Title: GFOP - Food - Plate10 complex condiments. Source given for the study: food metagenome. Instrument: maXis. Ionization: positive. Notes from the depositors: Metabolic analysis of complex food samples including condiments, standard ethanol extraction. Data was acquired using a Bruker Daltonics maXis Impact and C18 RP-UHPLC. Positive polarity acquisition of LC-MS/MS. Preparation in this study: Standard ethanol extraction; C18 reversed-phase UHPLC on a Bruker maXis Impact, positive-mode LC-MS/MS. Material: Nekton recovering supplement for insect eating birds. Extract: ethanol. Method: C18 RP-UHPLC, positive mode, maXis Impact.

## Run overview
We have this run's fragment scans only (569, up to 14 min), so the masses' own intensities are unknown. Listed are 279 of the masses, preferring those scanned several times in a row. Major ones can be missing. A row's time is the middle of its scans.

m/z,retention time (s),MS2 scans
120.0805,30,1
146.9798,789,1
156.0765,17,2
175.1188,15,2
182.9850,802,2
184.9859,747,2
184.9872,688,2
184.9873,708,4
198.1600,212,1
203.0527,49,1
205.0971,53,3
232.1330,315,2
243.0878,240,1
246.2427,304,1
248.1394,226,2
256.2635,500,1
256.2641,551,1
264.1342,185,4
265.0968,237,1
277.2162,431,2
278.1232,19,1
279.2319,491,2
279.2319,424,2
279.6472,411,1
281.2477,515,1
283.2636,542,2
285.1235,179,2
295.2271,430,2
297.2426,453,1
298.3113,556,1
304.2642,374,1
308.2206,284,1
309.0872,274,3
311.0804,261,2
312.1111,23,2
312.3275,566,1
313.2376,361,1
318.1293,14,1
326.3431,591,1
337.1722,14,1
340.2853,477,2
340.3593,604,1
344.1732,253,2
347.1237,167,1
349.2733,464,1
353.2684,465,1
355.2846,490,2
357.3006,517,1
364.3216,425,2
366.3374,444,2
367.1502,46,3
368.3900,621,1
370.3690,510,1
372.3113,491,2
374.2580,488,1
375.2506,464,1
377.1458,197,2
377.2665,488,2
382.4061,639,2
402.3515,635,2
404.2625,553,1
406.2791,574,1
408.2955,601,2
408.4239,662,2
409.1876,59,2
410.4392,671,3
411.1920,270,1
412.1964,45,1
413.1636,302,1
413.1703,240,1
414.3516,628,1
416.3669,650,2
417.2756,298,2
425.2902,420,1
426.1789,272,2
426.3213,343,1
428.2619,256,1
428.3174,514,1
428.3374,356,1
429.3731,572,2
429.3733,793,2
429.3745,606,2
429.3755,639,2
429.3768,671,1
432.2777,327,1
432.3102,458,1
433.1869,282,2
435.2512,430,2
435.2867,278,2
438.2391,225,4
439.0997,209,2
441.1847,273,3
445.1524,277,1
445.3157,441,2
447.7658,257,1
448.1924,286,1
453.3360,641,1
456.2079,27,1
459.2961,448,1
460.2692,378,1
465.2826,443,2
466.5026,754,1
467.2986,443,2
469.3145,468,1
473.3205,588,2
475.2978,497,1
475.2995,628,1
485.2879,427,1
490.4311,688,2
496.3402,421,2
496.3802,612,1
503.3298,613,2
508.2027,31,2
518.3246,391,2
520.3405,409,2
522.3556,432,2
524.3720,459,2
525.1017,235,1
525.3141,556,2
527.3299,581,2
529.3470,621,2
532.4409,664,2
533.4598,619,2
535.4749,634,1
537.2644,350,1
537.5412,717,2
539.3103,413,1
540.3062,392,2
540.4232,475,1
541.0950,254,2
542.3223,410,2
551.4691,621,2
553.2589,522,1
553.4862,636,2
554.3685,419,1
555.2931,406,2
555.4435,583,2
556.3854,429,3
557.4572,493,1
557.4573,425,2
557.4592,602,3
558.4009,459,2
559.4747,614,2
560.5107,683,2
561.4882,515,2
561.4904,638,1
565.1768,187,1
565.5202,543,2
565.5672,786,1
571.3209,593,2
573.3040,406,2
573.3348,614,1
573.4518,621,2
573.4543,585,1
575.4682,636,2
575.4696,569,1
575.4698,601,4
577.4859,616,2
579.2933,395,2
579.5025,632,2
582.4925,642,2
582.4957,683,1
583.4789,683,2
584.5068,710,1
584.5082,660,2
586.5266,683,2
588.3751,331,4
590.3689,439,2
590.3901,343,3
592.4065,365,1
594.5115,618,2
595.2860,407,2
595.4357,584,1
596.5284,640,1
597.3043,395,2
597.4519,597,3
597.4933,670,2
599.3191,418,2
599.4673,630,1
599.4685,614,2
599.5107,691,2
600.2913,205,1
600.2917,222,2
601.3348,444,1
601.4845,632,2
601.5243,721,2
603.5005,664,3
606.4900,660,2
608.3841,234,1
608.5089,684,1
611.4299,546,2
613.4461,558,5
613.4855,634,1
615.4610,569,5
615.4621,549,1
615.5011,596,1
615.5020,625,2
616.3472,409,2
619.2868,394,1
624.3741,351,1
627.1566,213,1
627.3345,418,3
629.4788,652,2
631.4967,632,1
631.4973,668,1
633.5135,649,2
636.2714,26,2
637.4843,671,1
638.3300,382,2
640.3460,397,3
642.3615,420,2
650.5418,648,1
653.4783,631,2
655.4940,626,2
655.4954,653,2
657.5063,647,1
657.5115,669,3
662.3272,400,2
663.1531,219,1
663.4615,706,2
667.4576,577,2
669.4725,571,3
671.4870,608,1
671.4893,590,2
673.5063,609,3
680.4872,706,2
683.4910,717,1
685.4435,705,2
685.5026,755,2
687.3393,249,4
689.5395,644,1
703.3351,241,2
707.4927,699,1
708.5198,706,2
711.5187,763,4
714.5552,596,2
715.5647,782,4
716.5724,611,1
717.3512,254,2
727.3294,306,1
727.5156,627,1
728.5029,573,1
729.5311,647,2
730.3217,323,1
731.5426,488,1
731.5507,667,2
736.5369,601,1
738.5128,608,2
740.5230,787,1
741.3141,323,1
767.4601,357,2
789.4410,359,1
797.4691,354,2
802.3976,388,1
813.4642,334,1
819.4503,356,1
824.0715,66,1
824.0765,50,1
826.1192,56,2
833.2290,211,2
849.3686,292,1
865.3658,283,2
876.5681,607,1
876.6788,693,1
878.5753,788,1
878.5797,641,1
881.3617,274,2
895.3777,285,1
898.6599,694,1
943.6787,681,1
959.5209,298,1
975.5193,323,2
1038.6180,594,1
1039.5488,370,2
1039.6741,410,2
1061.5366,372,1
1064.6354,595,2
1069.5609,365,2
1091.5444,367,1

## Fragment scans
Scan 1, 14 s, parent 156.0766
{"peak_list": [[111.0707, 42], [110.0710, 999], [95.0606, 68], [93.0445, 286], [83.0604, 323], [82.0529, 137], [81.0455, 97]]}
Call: C6H9N3O2, seen as [M+H]+. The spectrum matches histidine, NC(Cc1cnc[nH]1)C(=O)O (MSI level 2). (Organic acids and derivatives > Carboxylic acids and derivatives).
Peak assignments:
- 110.0710: C5H8N3+ histidine immonium
- 95.0606: C5H7N2+ (loss of CH3NO2)
- 93.0445: C5H5N2+ (loss of CH5NO2)
- 83.0604: C4H7N2+ from *Cc1cnc[nH]1
- 81.0455: C4H5N2+ from *Cc1cnc[nH]1

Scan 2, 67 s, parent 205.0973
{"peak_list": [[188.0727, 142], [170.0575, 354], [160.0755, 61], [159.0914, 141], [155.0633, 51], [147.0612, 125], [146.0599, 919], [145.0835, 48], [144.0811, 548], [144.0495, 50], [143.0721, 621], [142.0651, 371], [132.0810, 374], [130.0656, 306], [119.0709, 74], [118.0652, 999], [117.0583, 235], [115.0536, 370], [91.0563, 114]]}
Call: C11H12N2O2, seen as [M+H]+. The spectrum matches Tryptophan, NC(Cc1c[nH]c2ccccc12)C(=O)O (MSI level 2). Compound class: Organoheterocyclic compounds / Indoles and derivatives.
Peak assignments:
- 159.0914: C10H11N2+ tryptophan immonium
- 146.0599: C9H8NO+ (loss of C2H5NO)
- 144.0811: C10H10N+ (loss of CH3NO2)
- 143.0721: C10H9N+•
- 142.0651: C10H8N+ (loss of CH5NO2)
- 132.0810: C9H10N+ from *Cc1c[nH]c2ccccc12
- 130.0656: C9H8N+ indolylmethyl (quinolinium)
- 118.0652: C8H8N+ from *c1c[nH]c2ccccc12
- 115.0536: C9H7+ (loss of C2H6N2O2)

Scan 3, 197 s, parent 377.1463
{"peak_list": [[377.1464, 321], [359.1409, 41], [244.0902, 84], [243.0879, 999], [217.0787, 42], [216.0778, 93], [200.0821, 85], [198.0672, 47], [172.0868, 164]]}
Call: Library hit: Riboflavin; C17H20N4O6; [M+H]+; Cc1cc2nc3c(=O)[nH]c(=O)nc-3n(CC(O)C(O)C(O)CO)c2cc1C. Belongs to Organoheterocyclic compounds > Pteridines and derivatives.
Peak assignments:
- 377.1464: precursor
- 243.0879: C12H11N4O2+ from *n1c2nc(=O)[nH]c(=O)c-2nc2cc(C)c(C)cc21
- 200.0821: C11H10N3O+
- 172.0868: C10H10N3+

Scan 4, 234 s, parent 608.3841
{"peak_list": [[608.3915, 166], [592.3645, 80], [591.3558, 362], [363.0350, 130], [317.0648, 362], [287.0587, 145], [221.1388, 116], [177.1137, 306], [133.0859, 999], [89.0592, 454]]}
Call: Likely HO-PEG13-OH, OCCOCCOCCOCCOCCOCCOCCOCCOCCOCCOCCOCCOCCO (C26H54O14, [M+NH4]+). Estimated probability 0.72. Likely class: Organooxygen compounds.
Peak assignments:
- 608.3915: precursor
- 591.3558: C26H55O14+ (loss of NH3)
- 221.1388: C10H21O5+ from *CCOCCOCCOCCOCCO
- 133.0859: C6H13O3+ from *CCOCCOCCO
- 89.0592: C4H9O2+ from *CCOCCO
Candidates for C26H54O14 [M+NH4]+, with the chance of each:
- HO-PEG13-OH, OCCOCCOCCOCCOCCOCCOCCOCCOCCOCCOCCOCCOCCO (0.72)
- not listed (0.28)

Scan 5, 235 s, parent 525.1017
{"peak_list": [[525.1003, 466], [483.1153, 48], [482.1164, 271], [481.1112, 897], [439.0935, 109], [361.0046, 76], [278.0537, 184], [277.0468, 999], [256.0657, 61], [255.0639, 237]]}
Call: [M+Na]+ of C24H22O12; probably Malonyldaidzin, O=C(O)CC(=O)OCC1OC(Oc2ccc3c(=O)c(-c4ccc(O)cc4)coc3c2)C(O)C(O)C1O or a near isomer. Estimated probability 0.83.
Peak assignments:
- 525.1003: precursor
- 481.1112: C23H22NaO10+ (loss of CO2)
- 278.0537: C15H11NaO4+•
- 277.0468: C15H10NaO4+
Candidates for C24H22O12 [M+Na]+, with the chance of each:
- Malonyldaidzin, O=C(O)CC(=O)OCC1OC(Oc2ccc3c(=O)c(-c4ccc(O)cc4)coc3c2)C(O)C(O)C1O (0.43)
- O=C(O)CC(=O)OCC1OC(Oc2cc(O)c3c(=O)c(-c4ccccc4)coc3c2)C(O)C(O)C1O (0.07)
- not listed (0.50)

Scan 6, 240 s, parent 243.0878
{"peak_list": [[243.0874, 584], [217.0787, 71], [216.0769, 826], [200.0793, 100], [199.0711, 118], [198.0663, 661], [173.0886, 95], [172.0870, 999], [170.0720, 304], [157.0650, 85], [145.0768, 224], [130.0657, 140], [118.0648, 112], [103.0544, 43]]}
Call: Level 2: lumichrome | C12H10N4O2 | [M+H]+ | Cc1cc2nc3[nH]c(=O)[nH]c(=O)c3nc2cc1C A positional isomer or stereoisomer could give the same spectrum. Belongs to Pteridines and derivatives.
Peak assignments:
- 243.0874: precursor
- 216.0769: C11H10N3O2+ (loss of HCN)
- 198.0663: C11H8N3O+ (loss of CH3NO)
- 172.0870: C10H10N3+ (loss of C2HNO2)
- 170.0720: C10H8N3+ (loss of C2H3NO2)
- 145.0768: C9H9N2+ (loss of C3H2N2O2)
- 130.0657: C9H8N+
- 118.0648: C8H8N+
- 103.0544: C8H7+

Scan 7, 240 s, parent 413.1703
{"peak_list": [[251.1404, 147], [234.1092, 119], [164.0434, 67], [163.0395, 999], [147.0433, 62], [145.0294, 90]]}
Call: Tentatively Dicaffeoylputrescine, O=C(C=Cc1ccc(O)c(O)c1)NCCCCNC(=O)C=Cc1ccc(O)c(O)c1 (C22H24N2O6, [M+H]+). Estimated probability 0.63. Likely class: Cinnamic acids and derivatives.
Peak assignments:
- 163.0395: C9H7O3+
- 147.0433: C9H7O2+
Candidates for C22H24N2O6 [M+H]+, with the chance of each:
- Dicaffeoylputrescine, O=C(C=Cc1ccc(O)c(O)c1)NCCCCNC(=O)C=Cc1ccc(O)c(O)c1 (0.63)
- not listed (0.37)

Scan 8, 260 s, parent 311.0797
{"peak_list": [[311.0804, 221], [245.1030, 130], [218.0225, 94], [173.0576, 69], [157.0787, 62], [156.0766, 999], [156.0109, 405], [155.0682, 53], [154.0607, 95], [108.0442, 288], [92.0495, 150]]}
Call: Likely Sulfadimethoxine, COc1cc(NS(=O)(=O)c2ccc(N)cc2)nc(OC)n1 (C12H14N4O4S, [M+H]+). Estimated probability 0.79. Likely class: Benzene and substituted derivatives.
Peak assignments:
- 311.0804: precursor
- 245.1030: C12H13N4O2+ (loss of H2O2S)
- 218.0225: C6H8N3O4S+ from *S(=O)(=O)Nc1cc(OC)nc(OC)n1
- 156.0766: C6H10N3O2+ from *Nc1cc(OC)nc(OC)n1
- 156.0109: C6H6NO2S+ from *S(=O)(=O)c1ccc(N)cc1
- 154.0607: C6H8N3O2+ from *Nc1cc(OC)nc(OC)n1
- 108.0442: C6H6NO+
- 92.0495: C6H6N+ from *c1ccc(N)cc1
Candidates for C12H14N4O4S [M+H]+, with the chance of each:
- Sulfadimethoxine, COc1cc(NS(=O)(=O)c2ccc(N)cc2)nc(OC)n1 (0.79)
- sulphamoprine, COc1cc(OC)nc(NS(=O)(=O)c2ccc(N)cc2)n1 (0.09)
- Sulfadoxine, COc1ncnc(NS(=O)(=O)c2ccc(N)cc2)c1OC (0.05)
- not listed (0.07)

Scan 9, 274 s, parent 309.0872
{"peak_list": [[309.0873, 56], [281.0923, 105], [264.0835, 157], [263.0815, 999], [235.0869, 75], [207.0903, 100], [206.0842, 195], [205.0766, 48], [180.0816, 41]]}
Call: Likely Flazin, O=C(O)c1cc2c([nH]c3ccccc32)c(-c2ccc(CO)o2)n1 (C17H12N2O4, [M+H]+). Estimated probability 0.81. Likely class: Harmala alkaloids.
Peak assignments:
- 309.0873: precursor
- 281.0923: C16H13N2O3+ (loss of CO)
- 263.0815: C16H11N2O2+ (loss of CH2O2)
- 235.0869: C15H11N2O+ (loss of C2H2O3)
- 206.0842: C14H10N2+•
- 205.0766: C14H9N2+
- 180.0816: C13H10N+
Candidates for C17H12N2O4 [M+H]+, with the chance of each:
- Flazin, O=C(O)c1cc2c([nH]c3ccccc32)c(-c2ccc(CO)o2)n1 (0.81)
- not listed (0.19)

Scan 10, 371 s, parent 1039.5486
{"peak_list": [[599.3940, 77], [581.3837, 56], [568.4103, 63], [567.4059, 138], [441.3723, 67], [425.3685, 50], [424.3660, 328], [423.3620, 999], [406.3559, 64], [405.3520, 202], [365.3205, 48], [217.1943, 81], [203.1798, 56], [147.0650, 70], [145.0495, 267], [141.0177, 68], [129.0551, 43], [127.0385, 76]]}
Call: [M+H]+ of C53H82O20; probably 3-Rha(1-2)Ara(1-2)GluA-22-DDMP Soyasaponenol B (NMR), CC1=C(O)C(=O)CC(OC2CC(C)(C)CC3C4=CCC5C6(C)CCC(OC7OC(C(=O)O)C(O)C(O)C7OC7OCC(O)C(O)C7OC7OC(C)C(O)C(O)C7O)C(C)(CO)C6CCC5(C)C4(C)CCC23C)O1 or a near isomer. Estimated probability 0.80. Likely class: Organooxygen compounds.
Peak assignments:
- 599.3940: C36H55O7+
- 581.3837: C36H53O6+
- 441.3723: C30H49O2+
- 423.3620: C30H47O+
- 405.3520: C30H45+
- 365.3205: C27H41+
- 217.1943: C16H25+
- 203.1798: C15H23+
- 147.0650: C6H11O4+
- 145.0495: C6H9O4+
- 141.0177: C6H5O4+
- 129.0551: C6H9O3+
- 127.0385: C6H7O3+

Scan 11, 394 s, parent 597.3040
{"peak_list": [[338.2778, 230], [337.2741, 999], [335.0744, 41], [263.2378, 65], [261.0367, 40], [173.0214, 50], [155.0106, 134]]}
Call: Tentatively the lipid LPI 18:2 (C27H49O12P, [M+H]+). Estimated probability 0.67.
Peak assignments:
- 337.2741: C21H37O3+
- 335.0744: C9H20O11P+
- 263.2378: C18H31O+
- 261.0367: C6H14O9P+
- 173.0214: C3H10O6P+
- 155.0106: C3H8O5P+

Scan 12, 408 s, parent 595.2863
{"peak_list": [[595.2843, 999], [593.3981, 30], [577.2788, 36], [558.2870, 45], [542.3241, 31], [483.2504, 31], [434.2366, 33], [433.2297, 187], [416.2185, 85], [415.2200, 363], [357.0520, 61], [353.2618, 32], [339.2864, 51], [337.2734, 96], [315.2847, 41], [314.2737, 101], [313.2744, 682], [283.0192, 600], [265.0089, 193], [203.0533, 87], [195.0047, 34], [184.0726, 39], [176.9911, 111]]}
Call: Probably LPI 16:0, C25H49O12P, as [M+Na]+. Estimated probability 0.82.
Peak assignments:
- 595.2843: precursor
- 415.2200: C19H37NaO6P+
- 339.2864: C19H40NaO3+
- 337.2734: C21H37O3+
- 313.2744: C19H37O3+
- 283.0192: C6H13NaO9P+
- 265.0089: C6H11NaO8P+
- 203.0533: C6H12NaO6+

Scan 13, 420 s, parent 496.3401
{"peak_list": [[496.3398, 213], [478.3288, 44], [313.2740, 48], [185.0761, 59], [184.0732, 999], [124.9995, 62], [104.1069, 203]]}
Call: lysophosphatidylcholine; LPC 16:0; C24H50NO7P; [M+H]+.
Peak assignments:
- 496.3398: precursor
- 478.3288: C24H49NO6P+ (loss of H2O)
- 313.2740: C19H37O3+
- 184.0732: C5H15NO4P+
- 124.9995: C2H6O4P+
- 104.1069: C5H14NO+

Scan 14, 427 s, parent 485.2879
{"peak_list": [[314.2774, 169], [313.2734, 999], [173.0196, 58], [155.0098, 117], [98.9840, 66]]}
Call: C22H45O9P, seen as [M+H]+: LPG 16:0. The spectrum gives chain length, not branching or attachment site. Class: lysophosphatidylglycerol.
Peak assignments:
- 313.2734: C19H37O3+
- 155.0098: C3H8O5P+

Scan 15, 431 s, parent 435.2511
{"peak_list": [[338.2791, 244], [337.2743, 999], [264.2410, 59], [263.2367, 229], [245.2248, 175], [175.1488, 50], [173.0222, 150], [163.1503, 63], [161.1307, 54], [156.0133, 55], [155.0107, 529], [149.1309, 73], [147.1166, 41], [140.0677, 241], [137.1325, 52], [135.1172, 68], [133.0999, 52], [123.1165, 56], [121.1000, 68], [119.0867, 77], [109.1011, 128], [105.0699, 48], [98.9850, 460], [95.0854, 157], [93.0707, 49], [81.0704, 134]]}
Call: Tentatively the lipid LPA 18:2 (C21H39O7P, [M+H]+). Estimated probability 0.58.
Peak assignments:
- 337.2743: C21H37O3+ (loss of H3PO4)
- 263.2367: C18H31O+
- 175.1488: C13H19+
- 155.0107: C3H8O5P+
- 147.1166: C11H15+
- 137.1325: C10H17+
- 135.1172: C10H15+
- 123.1165: C9H15+
- 109.1011: C8H13+
- 105.0699: C8H9+
- 98.9850: H4O4P+
- 95.0854: C7H11+
- 93.0707: C7H9+
- 81.0704: C6H9+

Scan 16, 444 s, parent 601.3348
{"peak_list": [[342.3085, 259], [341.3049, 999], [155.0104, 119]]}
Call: Probably LPI 18:0, C27H53O12P, as [M+H]+. Estimated probability 0.78.
Peak assignments:
- 341.3049: C21H41O3+
- 155.0104: C3H8O5P+

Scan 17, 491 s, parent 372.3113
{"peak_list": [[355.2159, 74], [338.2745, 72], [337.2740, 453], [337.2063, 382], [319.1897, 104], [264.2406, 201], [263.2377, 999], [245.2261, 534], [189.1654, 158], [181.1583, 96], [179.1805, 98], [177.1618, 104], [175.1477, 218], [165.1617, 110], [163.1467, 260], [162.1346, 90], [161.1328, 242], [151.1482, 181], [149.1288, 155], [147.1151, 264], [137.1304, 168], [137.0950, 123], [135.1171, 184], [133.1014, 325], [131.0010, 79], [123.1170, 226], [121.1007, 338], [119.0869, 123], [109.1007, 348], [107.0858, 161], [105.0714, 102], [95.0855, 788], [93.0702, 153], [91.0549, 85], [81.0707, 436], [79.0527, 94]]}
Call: [M+NH4]+ of C21H38O4. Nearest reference: MG 18:2; the fit is partial. Compound class: monoacylglycerol.
Peak assignments:
- 337.2740: C21H37O3+ (loss of H2O + NH3)
- 263.2377: C18H31O+
- 245.2261: C18H29+
- 175.1477: C13H19+
- 161.1328: C12H17+
- 151.1482: C11H19+
- 135.1171: C10H15+
- 133.1014: C10H13+
- 123.1170: C9H15+
- 121.1007: C9H13+
- 109.1007: C8H13+
- 107.0858: C8H11+
- 95.0855: C7H11+
- 93.0702: C7H9+
- 91.0549: C7H7+
- 81.0707: C6H9+

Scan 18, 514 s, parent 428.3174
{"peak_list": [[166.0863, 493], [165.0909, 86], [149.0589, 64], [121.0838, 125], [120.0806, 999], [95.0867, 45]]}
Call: C27H41NO3, seen as [M+H]+: FA 18:2 amide of phenylalanine. The chain is known only by its carbons and double bonds. (N-acyl amide).
Peak assignments:
- 166.0863: C9H12NO2+
- 149.0589: C9H9O2+
- 120.0806: C8H10N+

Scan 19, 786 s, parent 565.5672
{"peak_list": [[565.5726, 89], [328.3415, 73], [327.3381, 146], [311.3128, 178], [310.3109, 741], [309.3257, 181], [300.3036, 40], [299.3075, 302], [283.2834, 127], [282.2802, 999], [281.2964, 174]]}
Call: [M+H]+ of C36H72N2O2; probably N-[2-(hexadecanoylamino)ethyl]octadecanamide, CCCCCCCCCCCCCCCCCC(=O)NCCNC(=O)CCCCCCCCCCCCCCC or a near isomer. Estimated probability 0.73. Likely class: Fatty Acyls.
Peak assignments:
- 565.5726: precursor
- 327.3381: C20H43N2O+
- 310.3109: C20H40NO+
- 309.3257: C20H41N2+
- 282.2802: C18H36NO+
- 281.2964: C18H37N2+

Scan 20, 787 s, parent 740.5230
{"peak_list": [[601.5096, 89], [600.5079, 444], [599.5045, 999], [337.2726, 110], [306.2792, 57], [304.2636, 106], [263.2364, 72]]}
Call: PE 36:4, C41H74NO8P, [M+H]+; phosphatidylethanolamine by its class-specific fragments. Sum composition; the individual chains are not resolved.
Peak assignments:
- 599.5045: C39H67O4+
- 337.2726: C21H37O3+
- 306.2792: C20H36NO+
- 304.2636: C20H34NO+
- 263.2364: C18H31O+

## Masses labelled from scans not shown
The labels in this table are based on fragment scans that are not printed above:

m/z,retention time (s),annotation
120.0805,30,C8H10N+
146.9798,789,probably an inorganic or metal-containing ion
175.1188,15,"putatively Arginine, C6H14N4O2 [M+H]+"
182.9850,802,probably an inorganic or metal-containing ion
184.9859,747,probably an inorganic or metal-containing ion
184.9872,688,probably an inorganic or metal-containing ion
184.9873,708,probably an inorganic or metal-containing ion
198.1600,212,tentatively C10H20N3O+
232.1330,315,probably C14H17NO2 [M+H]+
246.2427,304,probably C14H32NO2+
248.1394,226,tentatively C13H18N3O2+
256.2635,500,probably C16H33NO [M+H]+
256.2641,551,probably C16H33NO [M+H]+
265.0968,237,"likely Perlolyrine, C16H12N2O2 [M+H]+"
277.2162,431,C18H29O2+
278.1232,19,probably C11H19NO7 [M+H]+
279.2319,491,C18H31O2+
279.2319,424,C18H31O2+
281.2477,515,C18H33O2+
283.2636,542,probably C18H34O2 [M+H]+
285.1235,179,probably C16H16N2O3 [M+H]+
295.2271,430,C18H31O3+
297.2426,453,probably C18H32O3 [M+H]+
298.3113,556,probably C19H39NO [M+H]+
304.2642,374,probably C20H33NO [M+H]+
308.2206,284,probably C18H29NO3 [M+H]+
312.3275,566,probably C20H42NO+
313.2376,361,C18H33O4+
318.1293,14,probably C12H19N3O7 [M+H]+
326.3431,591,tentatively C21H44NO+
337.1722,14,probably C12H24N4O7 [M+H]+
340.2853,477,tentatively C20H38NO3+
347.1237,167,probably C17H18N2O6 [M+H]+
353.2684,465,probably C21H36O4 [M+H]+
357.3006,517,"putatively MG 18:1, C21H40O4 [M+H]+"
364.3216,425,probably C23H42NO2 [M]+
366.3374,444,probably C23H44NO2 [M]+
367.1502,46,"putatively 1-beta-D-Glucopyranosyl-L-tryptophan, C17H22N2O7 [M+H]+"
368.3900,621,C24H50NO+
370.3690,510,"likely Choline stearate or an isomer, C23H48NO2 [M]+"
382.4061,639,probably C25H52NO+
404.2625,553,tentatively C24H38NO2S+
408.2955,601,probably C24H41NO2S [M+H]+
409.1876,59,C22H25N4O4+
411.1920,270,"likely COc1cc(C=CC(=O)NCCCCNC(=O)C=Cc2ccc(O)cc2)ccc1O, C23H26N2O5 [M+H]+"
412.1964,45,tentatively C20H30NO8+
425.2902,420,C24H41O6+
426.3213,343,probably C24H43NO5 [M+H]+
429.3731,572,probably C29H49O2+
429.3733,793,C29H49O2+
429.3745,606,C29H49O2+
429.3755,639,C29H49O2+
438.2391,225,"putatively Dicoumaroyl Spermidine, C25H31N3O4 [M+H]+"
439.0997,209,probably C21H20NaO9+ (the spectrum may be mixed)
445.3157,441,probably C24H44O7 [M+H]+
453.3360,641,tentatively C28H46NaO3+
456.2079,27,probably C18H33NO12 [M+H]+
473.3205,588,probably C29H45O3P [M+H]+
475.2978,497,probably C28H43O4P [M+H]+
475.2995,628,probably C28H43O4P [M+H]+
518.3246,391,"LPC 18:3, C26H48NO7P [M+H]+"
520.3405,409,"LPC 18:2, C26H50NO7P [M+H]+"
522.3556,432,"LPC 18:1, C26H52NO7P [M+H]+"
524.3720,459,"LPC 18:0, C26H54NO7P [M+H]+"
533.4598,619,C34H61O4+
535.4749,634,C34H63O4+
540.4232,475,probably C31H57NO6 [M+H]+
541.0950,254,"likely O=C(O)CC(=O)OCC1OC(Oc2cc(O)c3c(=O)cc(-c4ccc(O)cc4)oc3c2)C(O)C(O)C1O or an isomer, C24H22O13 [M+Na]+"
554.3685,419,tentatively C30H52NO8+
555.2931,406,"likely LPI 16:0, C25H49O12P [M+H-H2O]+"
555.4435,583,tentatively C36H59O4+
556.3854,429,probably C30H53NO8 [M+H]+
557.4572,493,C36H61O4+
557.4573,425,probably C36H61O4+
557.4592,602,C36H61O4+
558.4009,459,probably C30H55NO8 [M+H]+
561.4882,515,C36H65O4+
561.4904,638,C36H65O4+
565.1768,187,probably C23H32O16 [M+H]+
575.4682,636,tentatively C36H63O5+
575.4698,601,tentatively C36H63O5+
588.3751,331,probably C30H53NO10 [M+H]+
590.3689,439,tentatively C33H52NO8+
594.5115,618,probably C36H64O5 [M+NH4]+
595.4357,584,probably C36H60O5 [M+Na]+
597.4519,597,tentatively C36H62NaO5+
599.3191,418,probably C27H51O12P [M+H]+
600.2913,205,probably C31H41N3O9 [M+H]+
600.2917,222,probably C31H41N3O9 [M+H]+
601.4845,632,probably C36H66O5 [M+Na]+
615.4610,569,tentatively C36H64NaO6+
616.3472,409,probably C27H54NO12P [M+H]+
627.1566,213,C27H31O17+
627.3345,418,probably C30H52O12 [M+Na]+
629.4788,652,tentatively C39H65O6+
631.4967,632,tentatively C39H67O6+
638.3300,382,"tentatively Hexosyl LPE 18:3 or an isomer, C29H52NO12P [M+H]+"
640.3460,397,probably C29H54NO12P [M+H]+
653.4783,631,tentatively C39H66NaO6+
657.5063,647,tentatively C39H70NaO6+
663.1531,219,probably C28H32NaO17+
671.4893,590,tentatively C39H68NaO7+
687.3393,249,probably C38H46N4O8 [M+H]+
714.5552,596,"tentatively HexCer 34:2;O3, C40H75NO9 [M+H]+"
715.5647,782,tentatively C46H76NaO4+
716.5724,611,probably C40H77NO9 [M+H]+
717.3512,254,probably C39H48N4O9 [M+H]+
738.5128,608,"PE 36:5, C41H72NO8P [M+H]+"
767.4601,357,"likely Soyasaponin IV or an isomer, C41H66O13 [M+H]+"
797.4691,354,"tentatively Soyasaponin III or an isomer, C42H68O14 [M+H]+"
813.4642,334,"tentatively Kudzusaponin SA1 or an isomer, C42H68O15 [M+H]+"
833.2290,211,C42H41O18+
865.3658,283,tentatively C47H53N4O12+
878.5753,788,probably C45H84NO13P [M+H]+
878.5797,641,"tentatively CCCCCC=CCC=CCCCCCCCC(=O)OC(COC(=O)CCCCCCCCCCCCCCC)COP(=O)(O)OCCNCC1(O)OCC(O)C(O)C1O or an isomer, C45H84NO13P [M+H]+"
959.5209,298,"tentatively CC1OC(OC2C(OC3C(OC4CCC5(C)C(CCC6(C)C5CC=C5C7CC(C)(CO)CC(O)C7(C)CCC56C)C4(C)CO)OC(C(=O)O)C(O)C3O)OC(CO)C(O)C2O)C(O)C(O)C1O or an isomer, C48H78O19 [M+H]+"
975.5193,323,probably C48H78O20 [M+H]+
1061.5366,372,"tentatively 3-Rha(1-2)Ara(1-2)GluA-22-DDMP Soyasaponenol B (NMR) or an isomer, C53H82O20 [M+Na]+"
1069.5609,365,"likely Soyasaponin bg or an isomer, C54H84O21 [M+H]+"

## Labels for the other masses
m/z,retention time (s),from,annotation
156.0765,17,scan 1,"putatively histidine, C6H9N3O2 [M+H]+"
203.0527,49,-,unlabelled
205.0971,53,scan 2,"putatively Tryptophan, C11H12N2O2 [M+H]+"
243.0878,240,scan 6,"putatively lumichrome, C12H10N4O2 [M+H]+"
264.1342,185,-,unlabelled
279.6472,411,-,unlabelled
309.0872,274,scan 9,"likely Flazin, C17H12N2O4 [M+H]+"
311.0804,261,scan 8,"likely Sulfadimethoxine, C12H14N4O4S [M+H]+, often an added standard"
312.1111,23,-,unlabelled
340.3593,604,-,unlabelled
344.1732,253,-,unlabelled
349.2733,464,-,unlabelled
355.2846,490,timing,probably [M+H]+ of the molecule that gives 372.3113 (tentatively MG 18:2 or an isomer)
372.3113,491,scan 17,"tentatively MG 18:2 or an isomer, C21H38O4 [M+NH4]+"
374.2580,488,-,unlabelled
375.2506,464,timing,probably [M+Na]+ of the molecule that gives 353.2684 (C21H36O4)
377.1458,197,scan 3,"putatively Riboflavin, C17H20N4O6 [M+H]+"
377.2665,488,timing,probably [M+Na]+ of the molecule that gives 372.3113 (tentatively MG 18:2 or an isomer)
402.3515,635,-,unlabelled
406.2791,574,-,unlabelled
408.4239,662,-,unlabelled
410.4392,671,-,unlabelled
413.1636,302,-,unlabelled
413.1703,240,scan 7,"tentatively Dicaffeoylputrescine, C22H24N2O6 [M+H]+"
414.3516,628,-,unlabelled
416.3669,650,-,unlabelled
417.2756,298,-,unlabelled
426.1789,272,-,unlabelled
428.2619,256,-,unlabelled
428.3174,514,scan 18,"putatively FA 18:2 amide of phenylalanine, C27H41NO3 [M+H]+"
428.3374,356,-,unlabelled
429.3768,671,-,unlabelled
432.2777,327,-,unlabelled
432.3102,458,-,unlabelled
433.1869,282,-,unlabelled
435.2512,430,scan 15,"tentatively LPA 18:2, C21H39O7P [M+H]+"
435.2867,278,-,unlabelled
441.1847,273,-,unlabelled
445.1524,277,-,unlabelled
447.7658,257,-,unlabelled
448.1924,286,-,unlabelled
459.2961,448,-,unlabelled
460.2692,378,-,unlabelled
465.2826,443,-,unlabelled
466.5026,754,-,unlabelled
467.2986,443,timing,probably [M+Na]+ of the molecule that gives 445.3157 (C24H44O7)
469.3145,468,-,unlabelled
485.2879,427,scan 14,"putatively LPG 16:0, C22H45O9P [M+H]+"
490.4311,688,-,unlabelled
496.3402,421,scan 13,"LPC 16:0, C24H50NO7P [M+H]+"
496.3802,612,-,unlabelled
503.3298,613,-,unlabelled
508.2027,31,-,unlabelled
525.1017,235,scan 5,"likely Malonyldaidzin or an isomer, C24H22O12 [M+Na]+"
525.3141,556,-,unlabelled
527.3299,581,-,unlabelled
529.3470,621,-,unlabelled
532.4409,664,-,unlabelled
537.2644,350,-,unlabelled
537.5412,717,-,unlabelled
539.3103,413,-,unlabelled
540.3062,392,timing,probably [M+Na]+ of the molecule that gives 518.3246 (LPC 18:3)
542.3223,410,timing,probably [M+Na]+ of the molecule that gives 520.3405 (LPC 18:2)
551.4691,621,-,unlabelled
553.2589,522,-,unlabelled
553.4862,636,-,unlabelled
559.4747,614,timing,probably [M+H-H2O]+ of the molecule that gives 594.5115 (C36H64O5)
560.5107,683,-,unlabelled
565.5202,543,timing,probably [2M+H]+ of the molecule that gives 283.2636 (C18H34O2)
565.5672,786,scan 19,"likely N-[2-(hexadecanoylamino)ethyl]octadecanamide or an isomer, C36H72N2O2 [M+H]+, usually a lab contaminant"
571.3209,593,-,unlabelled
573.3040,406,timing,probably [M+H]+ of the molecule that gives 595.2860 (likely LPI 16:0)
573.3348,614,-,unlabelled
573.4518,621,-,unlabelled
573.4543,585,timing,probably [M+H]+ of the molecule that gives 595.4357 (C36H60O5)
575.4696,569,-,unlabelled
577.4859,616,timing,probably [M+H]+ of the molecule that gives 594.5115 (C36H64O5)
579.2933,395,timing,probably [M+H-H2O]+ of the molecule that gives 597.3043 (tentatively LPI 18:2)
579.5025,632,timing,probably [M+H]+ of the molecule that gives 601.4845 (C36H66O5)
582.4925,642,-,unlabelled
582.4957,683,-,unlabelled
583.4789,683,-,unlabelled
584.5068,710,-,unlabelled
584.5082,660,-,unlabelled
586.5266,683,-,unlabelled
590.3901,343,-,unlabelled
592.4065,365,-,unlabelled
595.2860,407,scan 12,"likely LPI 16:0, C25H49O12P [M+Na]+"
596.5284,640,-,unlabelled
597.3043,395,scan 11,"tentatively LPI 18:2, C27H49O12P [M+H]+"
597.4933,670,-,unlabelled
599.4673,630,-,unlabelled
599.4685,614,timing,probably [M+Na]+ of the molecule that gives 594.5115 (C36H64O5)
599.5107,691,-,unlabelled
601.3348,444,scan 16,"likely LPI 18:0, C27H53O12P [M+H]+"
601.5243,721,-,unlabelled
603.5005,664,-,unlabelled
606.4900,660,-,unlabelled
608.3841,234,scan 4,"likely HO-PEG13-OH, C26H54O14 [M+NH4]+, usually a lab contaminant"
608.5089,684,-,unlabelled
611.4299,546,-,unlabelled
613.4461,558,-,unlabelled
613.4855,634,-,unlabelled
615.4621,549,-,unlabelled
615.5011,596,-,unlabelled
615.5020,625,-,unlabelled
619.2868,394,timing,probably [M+Na]+ of the molecule that gives 597.3043 (tentatively LPI 18:2)
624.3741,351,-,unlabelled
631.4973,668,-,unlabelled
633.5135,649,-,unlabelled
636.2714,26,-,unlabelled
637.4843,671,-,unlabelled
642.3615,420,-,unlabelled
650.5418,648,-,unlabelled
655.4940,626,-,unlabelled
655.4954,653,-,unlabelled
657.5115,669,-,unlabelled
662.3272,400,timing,probably [M+Na]+ of the molecule that gives 640.3460 (C29H54NO12P)
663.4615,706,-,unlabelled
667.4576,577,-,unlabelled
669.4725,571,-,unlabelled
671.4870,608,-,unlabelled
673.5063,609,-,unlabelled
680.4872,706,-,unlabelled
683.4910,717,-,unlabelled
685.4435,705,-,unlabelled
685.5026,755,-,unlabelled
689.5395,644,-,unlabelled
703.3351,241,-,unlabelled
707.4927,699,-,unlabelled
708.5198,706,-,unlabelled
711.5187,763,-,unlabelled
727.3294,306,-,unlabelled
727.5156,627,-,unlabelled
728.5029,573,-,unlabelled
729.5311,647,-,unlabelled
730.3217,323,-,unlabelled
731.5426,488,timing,probably [2M+Na]+ of the molecule that gives 372.3113 (tentatively MG 18:2 or an isomer)
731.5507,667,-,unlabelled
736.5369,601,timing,probably [M+Na]+ of the molecule that gives 714.5552 (tentatively HexCer 34:2;O3)
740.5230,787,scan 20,"PE 36:4, C41H74NO8P [M+H]+"
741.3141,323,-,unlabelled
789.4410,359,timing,probably [M+Na]+ of the molecule that gives 767.4601 (likely Soyasaponin IV or an isomer)
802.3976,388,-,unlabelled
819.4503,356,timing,probably [M+Na]+ of the molecule that gives 797.4691 (tentatively Soyasaponin III or an isomer)
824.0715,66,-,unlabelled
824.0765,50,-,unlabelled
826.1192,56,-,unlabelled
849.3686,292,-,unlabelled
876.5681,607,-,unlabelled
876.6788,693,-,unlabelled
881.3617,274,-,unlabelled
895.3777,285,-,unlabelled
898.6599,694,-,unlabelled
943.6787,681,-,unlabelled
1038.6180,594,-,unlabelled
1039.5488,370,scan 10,"likely 3-Rha(1-2)Ara(1-2)GluA-22-DDMP Soyasaponenol B (NMR) or an isomer, C53H82O20 [M+H]+"
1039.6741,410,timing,probably [2M+H]+ of the molecule that gives 520.3405 (LPC 18:2)
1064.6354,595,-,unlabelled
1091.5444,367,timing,probably [M+Na]+ of the molecule that gives 1069.5609 (likely Soyasaponin bg or an isomer)

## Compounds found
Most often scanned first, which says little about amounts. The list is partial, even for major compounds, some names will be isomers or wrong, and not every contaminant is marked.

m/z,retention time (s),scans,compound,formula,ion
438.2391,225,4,putatively Dicoumaroyl Spermidine,C25H31N3O4,[M+H]+
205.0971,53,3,putatively Tryptophan,C11H12N2O2,[M+H]+
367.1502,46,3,putatively 1-beta-D-Glucopyranosyl-L-tryptophan,C17H22N2O7,[M+H]+
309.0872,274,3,likely Flazin,C17H12N2O4,[M+H]+
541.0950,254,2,likely O=C(O)CC(=O)OCC1OC(Oc2cc(O)c3c(=O)cc(-c4ccc(O)cc4)oc3c2)C(O)C(O)C1O or an isomer,C24H22O13,[M+Na]+
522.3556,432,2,LPC 18:1,C26H52NO7P,[M+H]+
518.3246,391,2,LPC 18:3,C26H48NO7P,[M+H]+
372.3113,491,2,tentatively MG 18:2 or an isomer,C21H38O4,[M+NH4]+
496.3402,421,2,LPC 16:0,C24H50NO7P,[M+H]+
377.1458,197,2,putatively Riboflavin,C17H20N4O6,[M+H]+
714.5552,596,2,tentatively HexCer 34:2;O3,C40H75NO9,[M+H]+
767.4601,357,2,likely Soyasaponin IV or an isomer,C41H66O13,[M+H]+
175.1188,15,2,putatively Arginine,C6H14N4O2,[M+H]+
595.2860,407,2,likely LPI 16:0,C25H49O12P,[M+Na]+
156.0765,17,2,putatively histidine,C6H9N3O2,[M+H]+
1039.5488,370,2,likely 3-Rha(1-2)Ara(1-2)GluA-22-DDMP Soyasaponenol B (NMR) or an isomer,C53H82O20,[M+H]+
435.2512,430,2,tentatively LPA 18:2,C21H39O7P,[M+H]+
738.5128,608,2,PE 36:5,C41H72NO8P,[M+H]+
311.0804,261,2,"likely Sulfadimethoxine, often an added standard",C12H14N4O4S,[M+H]+
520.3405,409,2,LPC 18:2,C26H50NO7P,[M+H]+
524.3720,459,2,LPC 18:0,C26H54NO7P,[M+H]+
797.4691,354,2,tentatively Soyasaponin III or an isomer,C42H68O14,[M+H]+
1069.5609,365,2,likely Soyasaponin bg or an isomer,C54H84O21,[M+H]+
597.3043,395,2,tentatively LPI 18:2,C27H49O12P,[M+H]+
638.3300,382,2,tentatively Hexosyl LPE 18:3 or an isomer,C29H52NO12P,[M+H]+
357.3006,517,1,putatively MG 18:1,C21H40O4,[M+H]+
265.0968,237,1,likely Perlolyrine,C16H12N2O2,[M+H]+
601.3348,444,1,likely LPI 18:0,C27H53O12P,[M+H]+
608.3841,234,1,"likely HO-PEG13-OH, usually a lab contaminant",C26H54O14,[M+NH4]+
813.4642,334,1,tentatively Kudzusaponin SA1 or an isomer,C42H68O15,[M+H]+
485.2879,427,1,putatively LPG 16:0,C22H45O9P,[M+H]+
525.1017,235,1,likely Malonyldaidzin or an isomer,C24H22O12,[M+Na]+
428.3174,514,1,putatively FA 18:2 amide of phenylalanine,C27H41NO3,[M+H]+
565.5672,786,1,"likely N-[2-(hexadecanoylamino)ethyl]octadecanamide or an isomer, usually a lab contaminant",C36H72N2O2,[M+H]+
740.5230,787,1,PE 36:4,C41H74NO8P,[M+H]+
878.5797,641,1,tentatively CCCCCC=CCC=CCCCCCCCC(=O)OC(COC(=O)CCCCCCCCCCCCCCC)COP(=O)(O)OCCNCC1(O)OCC(O)C(O)C1O or an isomer,C45H84NO13P,[M+H]+
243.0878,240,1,putatively lumichrome,C12H10N4O2,[M+H]+
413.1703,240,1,tentatively Dicaffeoylputrescine,C22H24N2O6,[M+H]+
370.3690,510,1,likely Choline stearate or an isomer,C23H48NO2,[M]+
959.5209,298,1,tentatively CC1OC(OC2C(OC3C(OC4CCC5(C)C(CCC6(C)C5CC=C5C7CC(C)(CO)CC(O)C7(C)CCC56C)C4(C)CO)OC(C(=O)O)C(O)C3O)OC(CO)C(O)C2O)C(O)C(O)C1O or an isomer,C48H78O19,[M+H]+
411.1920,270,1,likely COc1cc(C=CC(=O)NCCCCNC(=O)C=Cc2ccc(O)cc2)ccc1O,C23H26N2O5,[M+H]+